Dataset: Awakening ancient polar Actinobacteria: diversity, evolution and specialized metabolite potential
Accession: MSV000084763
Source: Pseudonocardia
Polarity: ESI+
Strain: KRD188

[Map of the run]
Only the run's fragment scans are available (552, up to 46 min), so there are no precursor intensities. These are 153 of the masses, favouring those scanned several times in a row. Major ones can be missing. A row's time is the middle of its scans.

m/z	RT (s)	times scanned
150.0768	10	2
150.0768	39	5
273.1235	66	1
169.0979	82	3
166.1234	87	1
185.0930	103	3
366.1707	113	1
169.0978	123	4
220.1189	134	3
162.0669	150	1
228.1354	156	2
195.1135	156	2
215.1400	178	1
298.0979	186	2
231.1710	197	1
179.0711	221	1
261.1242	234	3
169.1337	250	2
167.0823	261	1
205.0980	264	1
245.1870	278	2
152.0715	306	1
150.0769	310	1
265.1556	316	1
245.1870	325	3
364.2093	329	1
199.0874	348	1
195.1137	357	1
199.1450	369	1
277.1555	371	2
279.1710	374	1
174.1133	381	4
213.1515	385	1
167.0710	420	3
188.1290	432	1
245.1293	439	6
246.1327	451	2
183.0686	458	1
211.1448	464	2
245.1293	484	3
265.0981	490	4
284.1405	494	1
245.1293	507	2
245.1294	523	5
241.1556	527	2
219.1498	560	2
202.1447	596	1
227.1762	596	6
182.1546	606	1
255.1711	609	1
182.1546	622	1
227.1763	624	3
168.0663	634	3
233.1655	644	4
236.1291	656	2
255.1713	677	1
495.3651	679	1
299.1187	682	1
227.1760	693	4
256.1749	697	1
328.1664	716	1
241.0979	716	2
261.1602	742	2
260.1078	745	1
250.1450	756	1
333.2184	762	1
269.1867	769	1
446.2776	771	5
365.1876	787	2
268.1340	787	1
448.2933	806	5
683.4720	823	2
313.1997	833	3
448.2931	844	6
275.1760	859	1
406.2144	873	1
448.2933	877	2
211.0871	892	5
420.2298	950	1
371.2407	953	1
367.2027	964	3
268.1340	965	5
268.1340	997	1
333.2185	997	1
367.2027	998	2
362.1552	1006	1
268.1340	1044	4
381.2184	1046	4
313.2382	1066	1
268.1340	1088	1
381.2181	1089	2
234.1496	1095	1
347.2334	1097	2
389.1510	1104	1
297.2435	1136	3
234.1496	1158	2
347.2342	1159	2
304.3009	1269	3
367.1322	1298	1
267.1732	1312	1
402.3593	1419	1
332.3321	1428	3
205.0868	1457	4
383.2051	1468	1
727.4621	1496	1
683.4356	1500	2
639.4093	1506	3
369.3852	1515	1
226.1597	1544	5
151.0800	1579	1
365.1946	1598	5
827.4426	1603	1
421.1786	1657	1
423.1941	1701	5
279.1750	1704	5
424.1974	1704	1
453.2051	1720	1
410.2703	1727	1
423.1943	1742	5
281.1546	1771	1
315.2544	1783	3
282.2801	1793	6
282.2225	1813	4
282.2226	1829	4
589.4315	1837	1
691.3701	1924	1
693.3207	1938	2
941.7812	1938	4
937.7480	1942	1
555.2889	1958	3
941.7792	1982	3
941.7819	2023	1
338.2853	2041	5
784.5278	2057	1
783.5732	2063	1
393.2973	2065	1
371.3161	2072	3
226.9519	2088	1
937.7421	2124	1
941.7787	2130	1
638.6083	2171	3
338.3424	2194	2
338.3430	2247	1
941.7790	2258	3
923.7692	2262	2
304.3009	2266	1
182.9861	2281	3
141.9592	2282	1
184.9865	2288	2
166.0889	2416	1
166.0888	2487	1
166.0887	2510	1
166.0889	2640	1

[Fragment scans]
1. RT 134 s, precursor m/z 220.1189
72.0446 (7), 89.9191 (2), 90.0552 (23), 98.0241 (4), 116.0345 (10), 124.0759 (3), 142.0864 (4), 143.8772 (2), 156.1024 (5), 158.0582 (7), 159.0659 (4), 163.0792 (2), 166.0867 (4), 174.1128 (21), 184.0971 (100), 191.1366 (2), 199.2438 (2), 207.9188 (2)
Neutral formula C9H17NO5 ([M+H]+); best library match pantothenic acid, SMILES OC(C(=O)NCCC(=O)O)C(C)(C)CO. Compound class: Organic oxygen compounds / Organooxygen compounds.
Peak assignments: 184.0971 C9H14NO3+ (2 H2O lost); 174.1128 C8H16NO3+ (CH2O2 lost); 166.0867 C9H12NO2+ (3 H2O lost); 156.1024 C8H14NO2+ (CH2O2 + H2O lost); 116.0345 C4H6NO3+; 98.0241 C4H4NO2+; 90.0552 C3H8NO2+; 72.0446 C3H6NO+

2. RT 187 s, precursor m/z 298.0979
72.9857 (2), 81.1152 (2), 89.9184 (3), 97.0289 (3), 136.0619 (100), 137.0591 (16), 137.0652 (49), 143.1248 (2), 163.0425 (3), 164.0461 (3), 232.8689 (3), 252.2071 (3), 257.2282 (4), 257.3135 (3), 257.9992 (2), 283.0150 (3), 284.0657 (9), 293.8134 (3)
[M+H]+ of C11H15N5O3S, probably 5'-methylthioadenosine, CSCC1OC(n2cnc3c(N)ncnc32)C(O)C1O. Likely class: 5'-deoxyribonucleosides. A better scan would help confirm this.
Chance of each structure for C11H15N5O3S [M+H]+: 5'-methylthioadenosine, CSCC1OC(n2cnc3c(N)ncnc32)C(O)C1O (0.89); other (0.11)
Peak assignments: 136.0619 C5H6N5+ protonated adenine

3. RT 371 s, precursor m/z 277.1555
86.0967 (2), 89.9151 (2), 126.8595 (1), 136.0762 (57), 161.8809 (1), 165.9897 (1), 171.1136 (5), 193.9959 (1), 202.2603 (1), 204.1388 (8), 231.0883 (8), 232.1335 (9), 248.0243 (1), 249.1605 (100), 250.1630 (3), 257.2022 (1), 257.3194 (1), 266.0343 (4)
[M+H]+ of C15H20N2O3; a weak lead is Cyclo(Tyr-Leu), CC(C)CC1NC(=O)C(Cc2ccc(O)cc2)NC1=O or something close to it. Likely class: Carboxylic acids and derivatives.
Chance of each structure: Cyclo(Tyr-Leu), CC(C)CC1NC(=O)C(Cc2ccc(O)cc2)NC1=O as [M+H]+ (0.39); CCC(C)C1NC(=O)C(Cc2ccc(O)cc2)NC1=O as [M+H]+ (0.20); H-Leu-Tyr-OH, CC(C)CC(N)C(=O)NC(Cc1ccc(O)cc1)C(=O)O as [M+H-H2O]+ (0.04); H-Tyr-Leu-OH, CC(C)CC(NC(=O)C(N)Cc1ccc(O)cc1)C(=O)O as [M+H-H2O]+ (0.03); other (0.34)
Peak assignments: 249.1605 C14H21N2O2+ (CO lost); 232.1335 C14H18NO2+ (CH3NO lost); 204.1388 C13H18NO+ (C2H3NO2 lost); 171.1136 C8H15N2O2+; 136.0762 C8H10NO+

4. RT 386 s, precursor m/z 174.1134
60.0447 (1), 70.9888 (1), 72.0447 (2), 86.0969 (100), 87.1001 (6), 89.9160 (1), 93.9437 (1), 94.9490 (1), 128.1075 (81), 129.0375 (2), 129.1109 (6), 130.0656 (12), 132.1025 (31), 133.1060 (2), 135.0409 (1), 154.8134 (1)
[M+H]+ of N-acetyl-l-leucine (C8H15NO3); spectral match. CC(O)=NC(CC(C)C)C(=O)O The isomer N-Acetyl-D-allo-isoleucine (CCC(C)C(NC(C)=O)C(=O)O) fits about as well.
Peak assignments: 132.1025 C6H14NO2+ (C2H2O lost); 128.1075 C7H14NO+ (CH2O2 lost); 86.0969 C5H12N+ (C3H4O3 lost)

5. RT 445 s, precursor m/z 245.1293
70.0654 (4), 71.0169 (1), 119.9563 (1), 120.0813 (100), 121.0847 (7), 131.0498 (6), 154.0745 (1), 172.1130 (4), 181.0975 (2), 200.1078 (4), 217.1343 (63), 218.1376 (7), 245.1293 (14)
[M+H]+ of C14H16N2O2: cyclo(L-Phe-D-Pro), O=C1NC(Cc2ccccc2)C(=O)N2CCCC12, or an isomer much like it. Likely class: Carboxylic acids and derivatives.
Peak assignments: 245.1293 precursor; 217.1343 C13H17N2O+ (CO lost); 131.0498 C9H7O+; 120.0813 C8H10N+

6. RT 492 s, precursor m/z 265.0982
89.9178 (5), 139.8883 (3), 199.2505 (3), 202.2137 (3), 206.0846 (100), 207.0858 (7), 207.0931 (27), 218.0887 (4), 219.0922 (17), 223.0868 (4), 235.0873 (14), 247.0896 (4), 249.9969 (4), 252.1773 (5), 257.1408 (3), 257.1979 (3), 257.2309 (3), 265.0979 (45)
Ion C16H13N2O2+, likely [M+H]+ of C16H12N2O2; structure open. A better scan would help confirm this.
Peak assignments: 265.0979 precursor; 235.0873 C15H11N2O+ (CH2O lost); 223.0868 C14H11N2O+ (C2H2O lost); 219.0922 C15H11N2+ (CH2O2 lost); 207.0931 C14H11N2+ (C2H2O2 lost); 206.0846 C14H10N2+•

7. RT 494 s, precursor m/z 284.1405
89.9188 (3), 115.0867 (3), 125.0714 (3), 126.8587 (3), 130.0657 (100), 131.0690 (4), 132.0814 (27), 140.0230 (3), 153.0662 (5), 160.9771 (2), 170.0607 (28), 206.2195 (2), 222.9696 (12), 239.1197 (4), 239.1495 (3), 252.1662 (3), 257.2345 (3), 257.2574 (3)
[M+H]+ of C16H17N3O2: cyclo(L-Trp-L-Pro), O=C1NC(Cc2c[nH]c3ccccc23)C(=O)N2CCCC12, or an isomer much like it. Likely class: Carboxylic acids and derivatives.
Peak assignments: 170.0607 C11H8NO+; 153.0662 C7H9N2O2+; 132.0814 C9H10N+; 130.0657 C9H8N+

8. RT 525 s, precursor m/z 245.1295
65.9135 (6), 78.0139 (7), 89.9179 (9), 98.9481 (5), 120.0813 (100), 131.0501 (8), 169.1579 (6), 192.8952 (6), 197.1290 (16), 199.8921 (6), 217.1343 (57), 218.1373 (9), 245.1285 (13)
[M+H]+ of C14H16N2O2: cyclo(L-Phe-D-Pro), O=C1NC(Cc2ccccc2)C(=O)N2CCCC12, or an isomer much like it.
Peak assignments: 245.1285 precursor; 217.1343 C13H17N2O+ (CO lost); 131.0501 C9H7O+; 120.0813 C8H10N+

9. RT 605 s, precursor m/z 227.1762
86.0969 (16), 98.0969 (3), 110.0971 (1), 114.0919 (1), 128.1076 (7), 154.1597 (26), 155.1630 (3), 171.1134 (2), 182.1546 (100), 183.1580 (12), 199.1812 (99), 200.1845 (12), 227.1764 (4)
Ion C12H23N2O2+, likely [M+H]+ of C12H22N2O2; structure open.
Chance of each structure for C12H22N2O2 [M+H]+: Cyclo(L-leucyl-leucyl), CC(C)CC1NC(=O)C(CC(C)C)NC1=O (0.28); Cyclo-(Leu-Ile), CCC(C)C1N=C(O)C(CC(C)C)N=C1O (0.14); cyclo(L-isoleucyl-isoleucyl), CCC(C)C1NC(=O)C(C(C)CC)NC1=O (0.07); other (0.51)
Peak assignments: 227.1764 precursor; 199.1812 C11H23N2O+ (CO lost); 182.1546 C11H20NO+ (CH3NO lost); 154.1597 C10H20N+ (C2H3NO2 lost); 128.1076 C7H14NO+ (C5H9NO lost); 86.0969 C5H12N+

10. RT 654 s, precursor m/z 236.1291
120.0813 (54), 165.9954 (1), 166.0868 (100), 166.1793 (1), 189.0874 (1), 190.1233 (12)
Tentatively Phe-C4:0, CCCC(=O)NC(Cc1ccccc1)C(=O)O (C13H17NO3, [M+H]+). Likely class: Carboxylic acids and derivatives.
Chance of each structure for C13H17NO3 [M+H]+: Phe-C4:0, CCCC(=O)NC(Cc1ccccc1)C(=O)O (0.53); 2-(2-methylpropanoylamino)-3-phenylpropanoic acid, CC(C)C(=O)NC(Cc1ccccc1)C(=O)O (0.18); other (0.29)
Peak assignments: 190.1233 C12H16NO+ (CH2O2 lost); 166.0868 C9H12NO2+ (C4H6O lost); 120.0813 C8H10N+

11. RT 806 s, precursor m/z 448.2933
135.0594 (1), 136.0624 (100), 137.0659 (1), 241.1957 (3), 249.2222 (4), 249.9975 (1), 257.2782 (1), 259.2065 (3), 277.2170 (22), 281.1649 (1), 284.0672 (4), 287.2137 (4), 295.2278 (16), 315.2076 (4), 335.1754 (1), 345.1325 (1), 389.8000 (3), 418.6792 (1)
Ion C23H38N5O4+, likely [M+H]+ of C23H37N5O4; structure open.
Peak assignments: 295.2278 C18H31O3+; 277.2170 C18H29O2+; 249.2222 C17H29O+; 136.0624 C5H6N5+

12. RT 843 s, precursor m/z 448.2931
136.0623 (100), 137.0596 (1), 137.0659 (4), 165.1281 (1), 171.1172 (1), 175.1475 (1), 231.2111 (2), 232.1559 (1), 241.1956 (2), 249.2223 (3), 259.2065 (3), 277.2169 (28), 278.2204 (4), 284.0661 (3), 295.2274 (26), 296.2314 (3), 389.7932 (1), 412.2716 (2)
Ion C23H38N5O4+, likely [M+H]+ of C23H37N5O4; structure open.
Peak assignments: 295.2274 C18H31O3+; 277.2169 C18H29O2+; 136.0623 C5H6N5+

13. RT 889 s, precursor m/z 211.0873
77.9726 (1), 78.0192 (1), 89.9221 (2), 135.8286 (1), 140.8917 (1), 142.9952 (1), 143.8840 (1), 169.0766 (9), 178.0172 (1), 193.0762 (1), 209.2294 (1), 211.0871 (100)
Ion C13H11N2O+, likely [M+H]+ of C13H10N2O; structure open.

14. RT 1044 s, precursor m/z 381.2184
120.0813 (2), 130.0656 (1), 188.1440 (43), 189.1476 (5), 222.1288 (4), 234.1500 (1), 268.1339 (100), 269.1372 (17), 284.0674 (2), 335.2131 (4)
Ion C23H29N2O3+, likely [M+H]+ of C23H28N2O3; structure open.
Peak assignments: 268.1339 C17H18NO2+; 222.1288 C16H16N+; 188.1440 C13H18N+

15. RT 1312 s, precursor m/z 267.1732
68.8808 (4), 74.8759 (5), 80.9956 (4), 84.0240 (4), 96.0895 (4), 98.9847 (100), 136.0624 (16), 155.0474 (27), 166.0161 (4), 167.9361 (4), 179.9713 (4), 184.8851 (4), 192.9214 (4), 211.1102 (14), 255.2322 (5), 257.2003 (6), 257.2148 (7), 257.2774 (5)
[M+H]+ of C12H27O4P, probably Tributyl phosphate, CCCCOP(=O)(OCCCC)OCCCC. Likely class: Organic phosphoric acids and derivatives. A better scan would help confirm this.
Chance of each structure for C12H27O4P [M+H]+: Tributyl phosphate, CCCCOP(=O)(OCCCC)OCCCC (0.85); other (0.15)
Peak assignments: 211.1102 C8H20O4P+ (C4H8 lost); 155.0474 C4H12O4P+; 98.9847 H4O4P+

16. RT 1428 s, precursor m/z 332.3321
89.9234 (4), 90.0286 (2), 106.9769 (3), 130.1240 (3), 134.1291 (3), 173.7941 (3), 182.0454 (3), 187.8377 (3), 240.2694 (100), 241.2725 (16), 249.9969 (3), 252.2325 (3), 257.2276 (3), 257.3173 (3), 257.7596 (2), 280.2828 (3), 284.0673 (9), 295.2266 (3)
Likely Benzyl-dimethyl-tetradecylammonium, CCCCCCCCCCCCCC[N+](C)(C)Cc1ccccc1 or a close isomer (C23H42N, [M]+). Likely class: Benzene and substituted derivatives. A better scan would help confirm this.
Peak assignments: 240.2694 C16H34N+ (C7H8 lost)

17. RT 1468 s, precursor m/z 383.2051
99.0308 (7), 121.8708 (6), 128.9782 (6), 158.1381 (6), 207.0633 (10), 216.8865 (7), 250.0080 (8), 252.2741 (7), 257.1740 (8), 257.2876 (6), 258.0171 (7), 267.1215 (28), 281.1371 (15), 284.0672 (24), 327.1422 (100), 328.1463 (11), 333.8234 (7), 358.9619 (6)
[M+Na]+ of C18H32O7; a weak lead is Tributyl citrate, CCCCOC(=O)CC(O)(CC(=O)OCCCC)C(=O)OCCCC or something close to it. Likely class: Carboxylic acids and derivatives.
Chance of each structure for C18H32O7 [M+Na]+: Tributyl citrate, CCCCOC(=O)CC(O)(CC(=O)OCCCC)C(=O)OCCCC (0.47); C#CCOCCOCCOCCOCCOCCC(=O)OC(C)(C)C (0.07); other (0.46)
Peak assignments: 327.1422 C14H24NaO7+ (C4H8 lost); 281.1371 C13H22NaO5+; 267.1215 C12H20NaO5+; 207.0633 C9H12NaO4+

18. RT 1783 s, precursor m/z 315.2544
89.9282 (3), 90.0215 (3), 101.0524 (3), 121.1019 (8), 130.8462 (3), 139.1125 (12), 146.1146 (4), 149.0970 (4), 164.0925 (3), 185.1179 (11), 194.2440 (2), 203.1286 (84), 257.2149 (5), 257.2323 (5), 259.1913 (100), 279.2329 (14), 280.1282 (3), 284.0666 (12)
[M+H]+ of C18H34O4, probably Dibutyl sebacate, CCCCOC(=O)CCCCCCCCC(=O)OCCCC. Likely class: Fatty Acyls.
Chance of each structure for C18H34O4 [M+H]+: Dibutyl sebacate, CCCCOC(=O)CCCCCCCCC(=O)OCCCC (0.84); other (0.16)
Peak assignments: 279.2329 C18H31O2+ (2 H2O lost); 259.1913 C14H27O4+ (C4H8 lost); 203.1286 C10H19O4+; 185.1179 C10H17O3+; 139.1125 C9H15O+; 121.1019 C9H13+

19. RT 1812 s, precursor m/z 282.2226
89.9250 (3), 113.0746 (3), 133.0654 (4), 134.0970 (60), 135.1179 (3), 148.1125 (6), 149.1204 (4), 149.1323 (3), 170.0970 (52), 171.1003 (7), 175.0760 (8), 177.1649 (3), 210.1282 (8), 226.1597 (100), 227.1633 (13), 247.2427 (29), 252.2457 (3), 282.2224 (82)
Ion C20H28N+, likely [M+H]+ of C20H27N; structure open.
Chance of each structure for C20H27N [M+H]+: DBDPA, CC(C)(C)c1ccc(Nc2ccc(C(C)(C)C)cc2)cc1 (0.29); other (0.71)
Peak assignments: 282.2224 precursor; 226.1597 C16H20N+ (C4H8 lost); 210.1282 C15H16N+ (C5H12 lost); 170.0970 C12H12N+; 148.1125 C10H14N+; 134.0970 C9H12N+

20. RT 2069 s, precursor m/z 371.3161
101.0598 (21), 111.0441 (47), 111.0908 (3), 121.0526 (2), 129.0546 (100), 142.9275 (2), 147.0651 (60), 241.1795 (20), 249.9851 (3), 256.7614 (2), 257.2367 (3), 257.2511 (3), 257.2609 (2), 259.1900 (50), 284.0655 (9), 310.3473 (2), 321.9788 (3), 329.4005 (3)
[M+H]+ of C22H42O4. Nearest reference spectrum Di(2-ethylhexyl) adipate, CCCCC(CC)COC(=O)CCCCC(=O)OCC(CC)CCCC; the fit is partial, so an isomer is as likely.
Peak assignments: 259.1900 C14H27O4+; 241.1795 C14H25O3+; 147.0651 C6H11O4+; 129.0546 C6H9O3+; 111.0441 C6H7O2+; 101.0598 C5H9O2+

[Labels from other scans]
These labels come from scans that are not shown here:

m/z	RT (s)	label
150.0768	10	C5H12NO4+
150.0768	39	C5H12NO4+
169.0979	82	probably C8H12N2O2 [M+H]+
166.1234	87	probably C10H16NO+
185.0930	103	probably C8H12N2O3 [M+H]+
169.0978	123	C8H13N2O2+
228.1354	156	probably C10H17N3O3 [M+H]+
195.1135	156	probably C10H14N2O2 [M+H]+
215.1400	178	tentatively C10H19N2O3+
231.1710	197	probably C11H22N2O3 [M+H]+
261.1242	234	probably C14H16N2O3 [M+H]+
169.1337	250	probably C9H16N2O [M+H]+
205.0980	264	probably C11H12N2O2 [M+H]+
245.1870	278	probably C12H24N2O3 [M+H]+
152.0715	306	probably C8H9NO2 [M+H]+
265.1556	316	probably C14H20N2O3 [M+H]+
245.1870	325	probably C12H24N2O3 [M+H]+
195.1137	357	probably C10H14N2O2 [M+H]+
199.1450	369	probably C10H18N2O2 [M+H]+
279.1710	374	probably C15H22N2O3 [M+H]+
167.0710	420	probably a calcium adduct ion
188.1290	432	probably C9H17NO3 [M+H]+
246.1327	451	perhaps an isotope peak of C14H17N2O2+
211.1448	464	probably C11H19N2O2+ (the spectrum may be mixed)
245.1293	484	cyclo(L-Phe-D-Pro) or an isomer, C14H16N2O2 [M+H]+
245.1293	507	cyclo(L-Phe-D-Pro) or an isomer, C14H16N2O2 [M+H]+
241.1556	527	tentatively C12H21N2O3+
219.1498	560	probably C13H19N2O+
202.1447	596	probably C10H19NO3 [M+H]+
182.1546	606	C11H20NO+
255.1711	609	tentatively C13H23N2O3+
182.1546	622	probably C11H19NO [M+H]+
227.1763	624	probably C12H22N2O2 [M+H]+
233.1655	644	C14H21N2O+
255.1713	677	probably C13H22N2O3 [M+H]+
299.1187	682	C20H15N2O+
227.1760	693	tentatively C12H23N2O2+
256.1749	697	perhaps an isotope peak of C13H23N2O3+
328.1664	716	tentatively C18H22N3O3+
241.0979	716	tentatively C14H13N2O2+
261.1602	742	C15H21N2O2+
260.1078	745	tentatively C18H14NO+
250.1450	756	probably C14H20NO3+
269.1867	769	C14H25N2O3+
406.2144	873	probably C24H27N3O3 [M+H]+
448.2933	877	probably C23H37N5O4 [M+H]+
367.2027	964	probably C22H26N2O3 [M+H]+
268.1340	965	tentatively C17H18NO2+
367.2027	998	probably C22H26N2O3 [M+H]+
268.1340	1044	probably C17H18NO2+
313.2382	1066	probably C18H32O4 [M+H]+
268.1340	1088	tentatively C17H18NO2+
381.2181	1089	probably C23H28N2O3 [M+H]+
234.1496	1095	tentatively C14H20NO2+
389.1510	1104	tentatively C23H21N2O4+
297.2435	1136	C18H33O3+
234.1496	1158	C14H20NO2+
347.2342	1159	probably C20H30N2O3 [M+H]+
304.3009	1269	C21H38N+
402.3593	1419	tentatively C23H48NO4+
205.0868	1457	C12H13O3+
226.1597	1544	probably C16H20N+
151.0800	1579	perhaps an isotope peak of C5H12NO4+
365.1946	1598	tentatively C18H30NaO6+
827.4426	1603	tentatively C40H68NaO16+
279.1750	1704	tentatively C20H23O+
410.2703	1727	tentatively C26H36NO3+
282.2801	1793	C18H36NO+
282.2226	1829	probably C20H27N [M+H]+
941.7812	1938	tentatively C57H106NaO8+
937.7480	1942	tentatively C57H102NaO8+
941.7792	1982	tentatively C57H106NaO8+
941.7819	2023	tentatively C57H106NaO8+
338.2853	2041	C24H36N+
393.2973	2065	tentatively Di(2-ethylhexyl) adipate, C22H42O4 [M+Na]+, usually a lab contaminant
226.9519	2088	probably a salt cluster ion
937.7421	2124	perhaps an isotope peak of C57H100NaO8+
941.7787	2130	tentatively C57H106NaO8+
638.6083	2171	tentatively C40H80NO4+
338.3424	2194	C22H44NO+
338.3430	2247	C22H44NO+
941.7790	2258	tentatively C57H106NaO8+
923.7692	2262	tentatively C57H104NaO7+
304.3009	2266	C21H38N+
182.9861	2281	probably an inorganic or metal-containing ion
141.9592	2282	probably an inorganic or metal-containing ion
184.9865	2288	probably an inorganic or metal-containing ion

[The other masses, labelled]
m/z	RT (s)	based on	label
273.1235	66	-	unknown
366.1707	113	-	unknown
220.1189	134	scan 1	putatively pantothenic acid, C9H17NO5 [M+H]+
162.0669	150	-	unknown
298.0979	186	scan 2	likely 5'-methylthioadenosine, C11H15N5O3S [M+H]+
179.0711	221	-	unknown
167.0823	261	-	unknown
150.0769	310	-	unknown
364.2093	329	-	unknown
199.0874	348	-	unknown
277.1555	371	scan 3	tentatively Cyclo(Tyr-Leu) or an isomer, C15H20N2O3 [M+H]+
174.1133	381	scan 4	putatively N-acetyl-l-leucine or an isomer, C8H15NO3 [M+H]+
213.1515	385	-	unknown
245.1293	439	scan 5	cyclo(L-Phe-D-Pro) or an isomer, C14H16N2O2 [M+H]+
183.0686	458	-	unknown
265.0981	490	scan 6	probably C16H12N2O2 [M+H]+
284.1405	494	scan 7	cyclo(L-Trp-L-Pro) or an isomer, C16H17N3O2 [M+H]+
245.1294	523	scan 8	cyclo(L-Phe-D-Pro) or an isomer, C14H16N2O2 [M+H]+
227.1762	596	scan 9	probably C12H22N2O2 [M+H]+
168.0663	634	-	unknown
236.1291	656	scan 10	tentatively Phe-C4:0, C13H17NO3 [M+H]+
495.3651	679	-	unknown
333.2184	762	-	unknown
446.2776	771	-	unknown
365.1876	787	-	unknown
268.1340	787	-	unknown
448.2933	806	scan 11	probably C23H37N5O4 [M+H]+
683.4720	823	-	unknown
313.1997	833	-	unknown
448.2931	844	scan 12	probably C23H37N5O4 [M+H]+
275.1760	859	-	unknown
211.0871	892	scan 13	probably C13H10N2O [M+H]+
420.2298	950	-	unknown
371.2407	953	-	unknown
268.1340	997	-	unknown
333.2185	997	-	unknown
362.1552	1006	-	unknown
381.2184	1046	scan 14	probably C23H28N2O3 [M+H]+
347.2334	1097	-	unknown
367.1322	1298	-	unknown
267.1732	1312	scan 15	likely Tributyl phosphate, C12H27O4P [M+H]+, usually a lab contaminant
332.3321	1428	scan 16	likely Benzyl-dimethyl-tetradecylammonium or an isomer, C23H42N [M]+, usually a lab contaminant
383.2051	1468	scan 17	tentatively Tributyl citrate or an isomer, C18H32O7 [M+Na]+, usually a lab contaminant
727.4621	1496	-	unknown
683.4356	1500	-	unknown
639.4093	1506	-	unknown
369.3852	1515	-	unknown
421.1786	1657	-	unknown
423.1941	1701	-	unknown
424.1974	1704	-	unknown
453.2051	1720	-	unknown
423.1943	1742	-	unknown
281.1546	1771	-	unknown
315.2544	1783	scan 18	likely Dibutyl sebacate, C18H34O4 [M+H]+, usually a lab contaminant
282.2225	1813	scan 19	probably C20H27N [M+H]+
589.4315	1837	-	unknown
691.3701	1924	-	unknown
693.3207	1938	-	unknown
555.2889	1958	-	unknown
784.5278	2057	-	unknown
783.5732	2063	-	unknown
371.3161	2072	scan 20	tentatively Di(2-ethylhexyl) adipate or an isomer, C22H42O4 [M+H]+, usually a lab contaminant
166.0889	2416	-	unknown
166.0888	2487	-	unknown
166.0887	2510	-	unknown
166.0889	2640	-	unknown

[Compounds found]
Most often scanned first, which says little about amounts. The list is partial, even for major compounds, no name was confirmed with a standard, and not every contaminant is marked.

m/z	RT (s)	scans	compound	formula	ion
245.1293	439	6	cyclo(L-Phe-D-Pro) or an isomer	C14H16N2O2	[M+H]+
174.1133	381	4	putatively N-acetyl-l-leucine or an isomer	C8H15NO3	[M+H]+
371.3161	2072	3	tentatively Di(2-ethylhexyl) adipate or an isomer, usually a lab contaminant	C22H42O4	[M+H]+
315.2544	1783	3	likely Dibutyl sebacate, usually a lab contaminant	C18H34O4	[M+H]+
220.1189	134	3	putatively pantothenic acid	C9H17NO5	[M+H]+
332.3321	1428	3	likely Benzyl-dimethyl-tetradecylammonium or an isomer, usually a lab contaminant	C23H42N	[M]+
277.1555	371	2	tentatively Cyclo(Tyr-Leu) or an isomer	C15H20N2O3	[M+H]+
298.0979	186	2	likely 5'-methylthioadenosine	C11H15N5O3S	[M+H]+
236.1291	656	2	tentatively Phe-C4:0	C13H17NO3	[M+H]+
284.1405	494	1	cyclo(L-Trp-L-Pro) or an isomer	C16H17N3O2	[M+H]+
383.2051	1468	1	tentatively Tributyl citrate or an isomer, usually a lab contaminant	C18H32O7	[M+Na]+
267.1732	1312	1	likely Tributyl phosphate, usually a lab contaminant	C12H27O4P	[M+H]+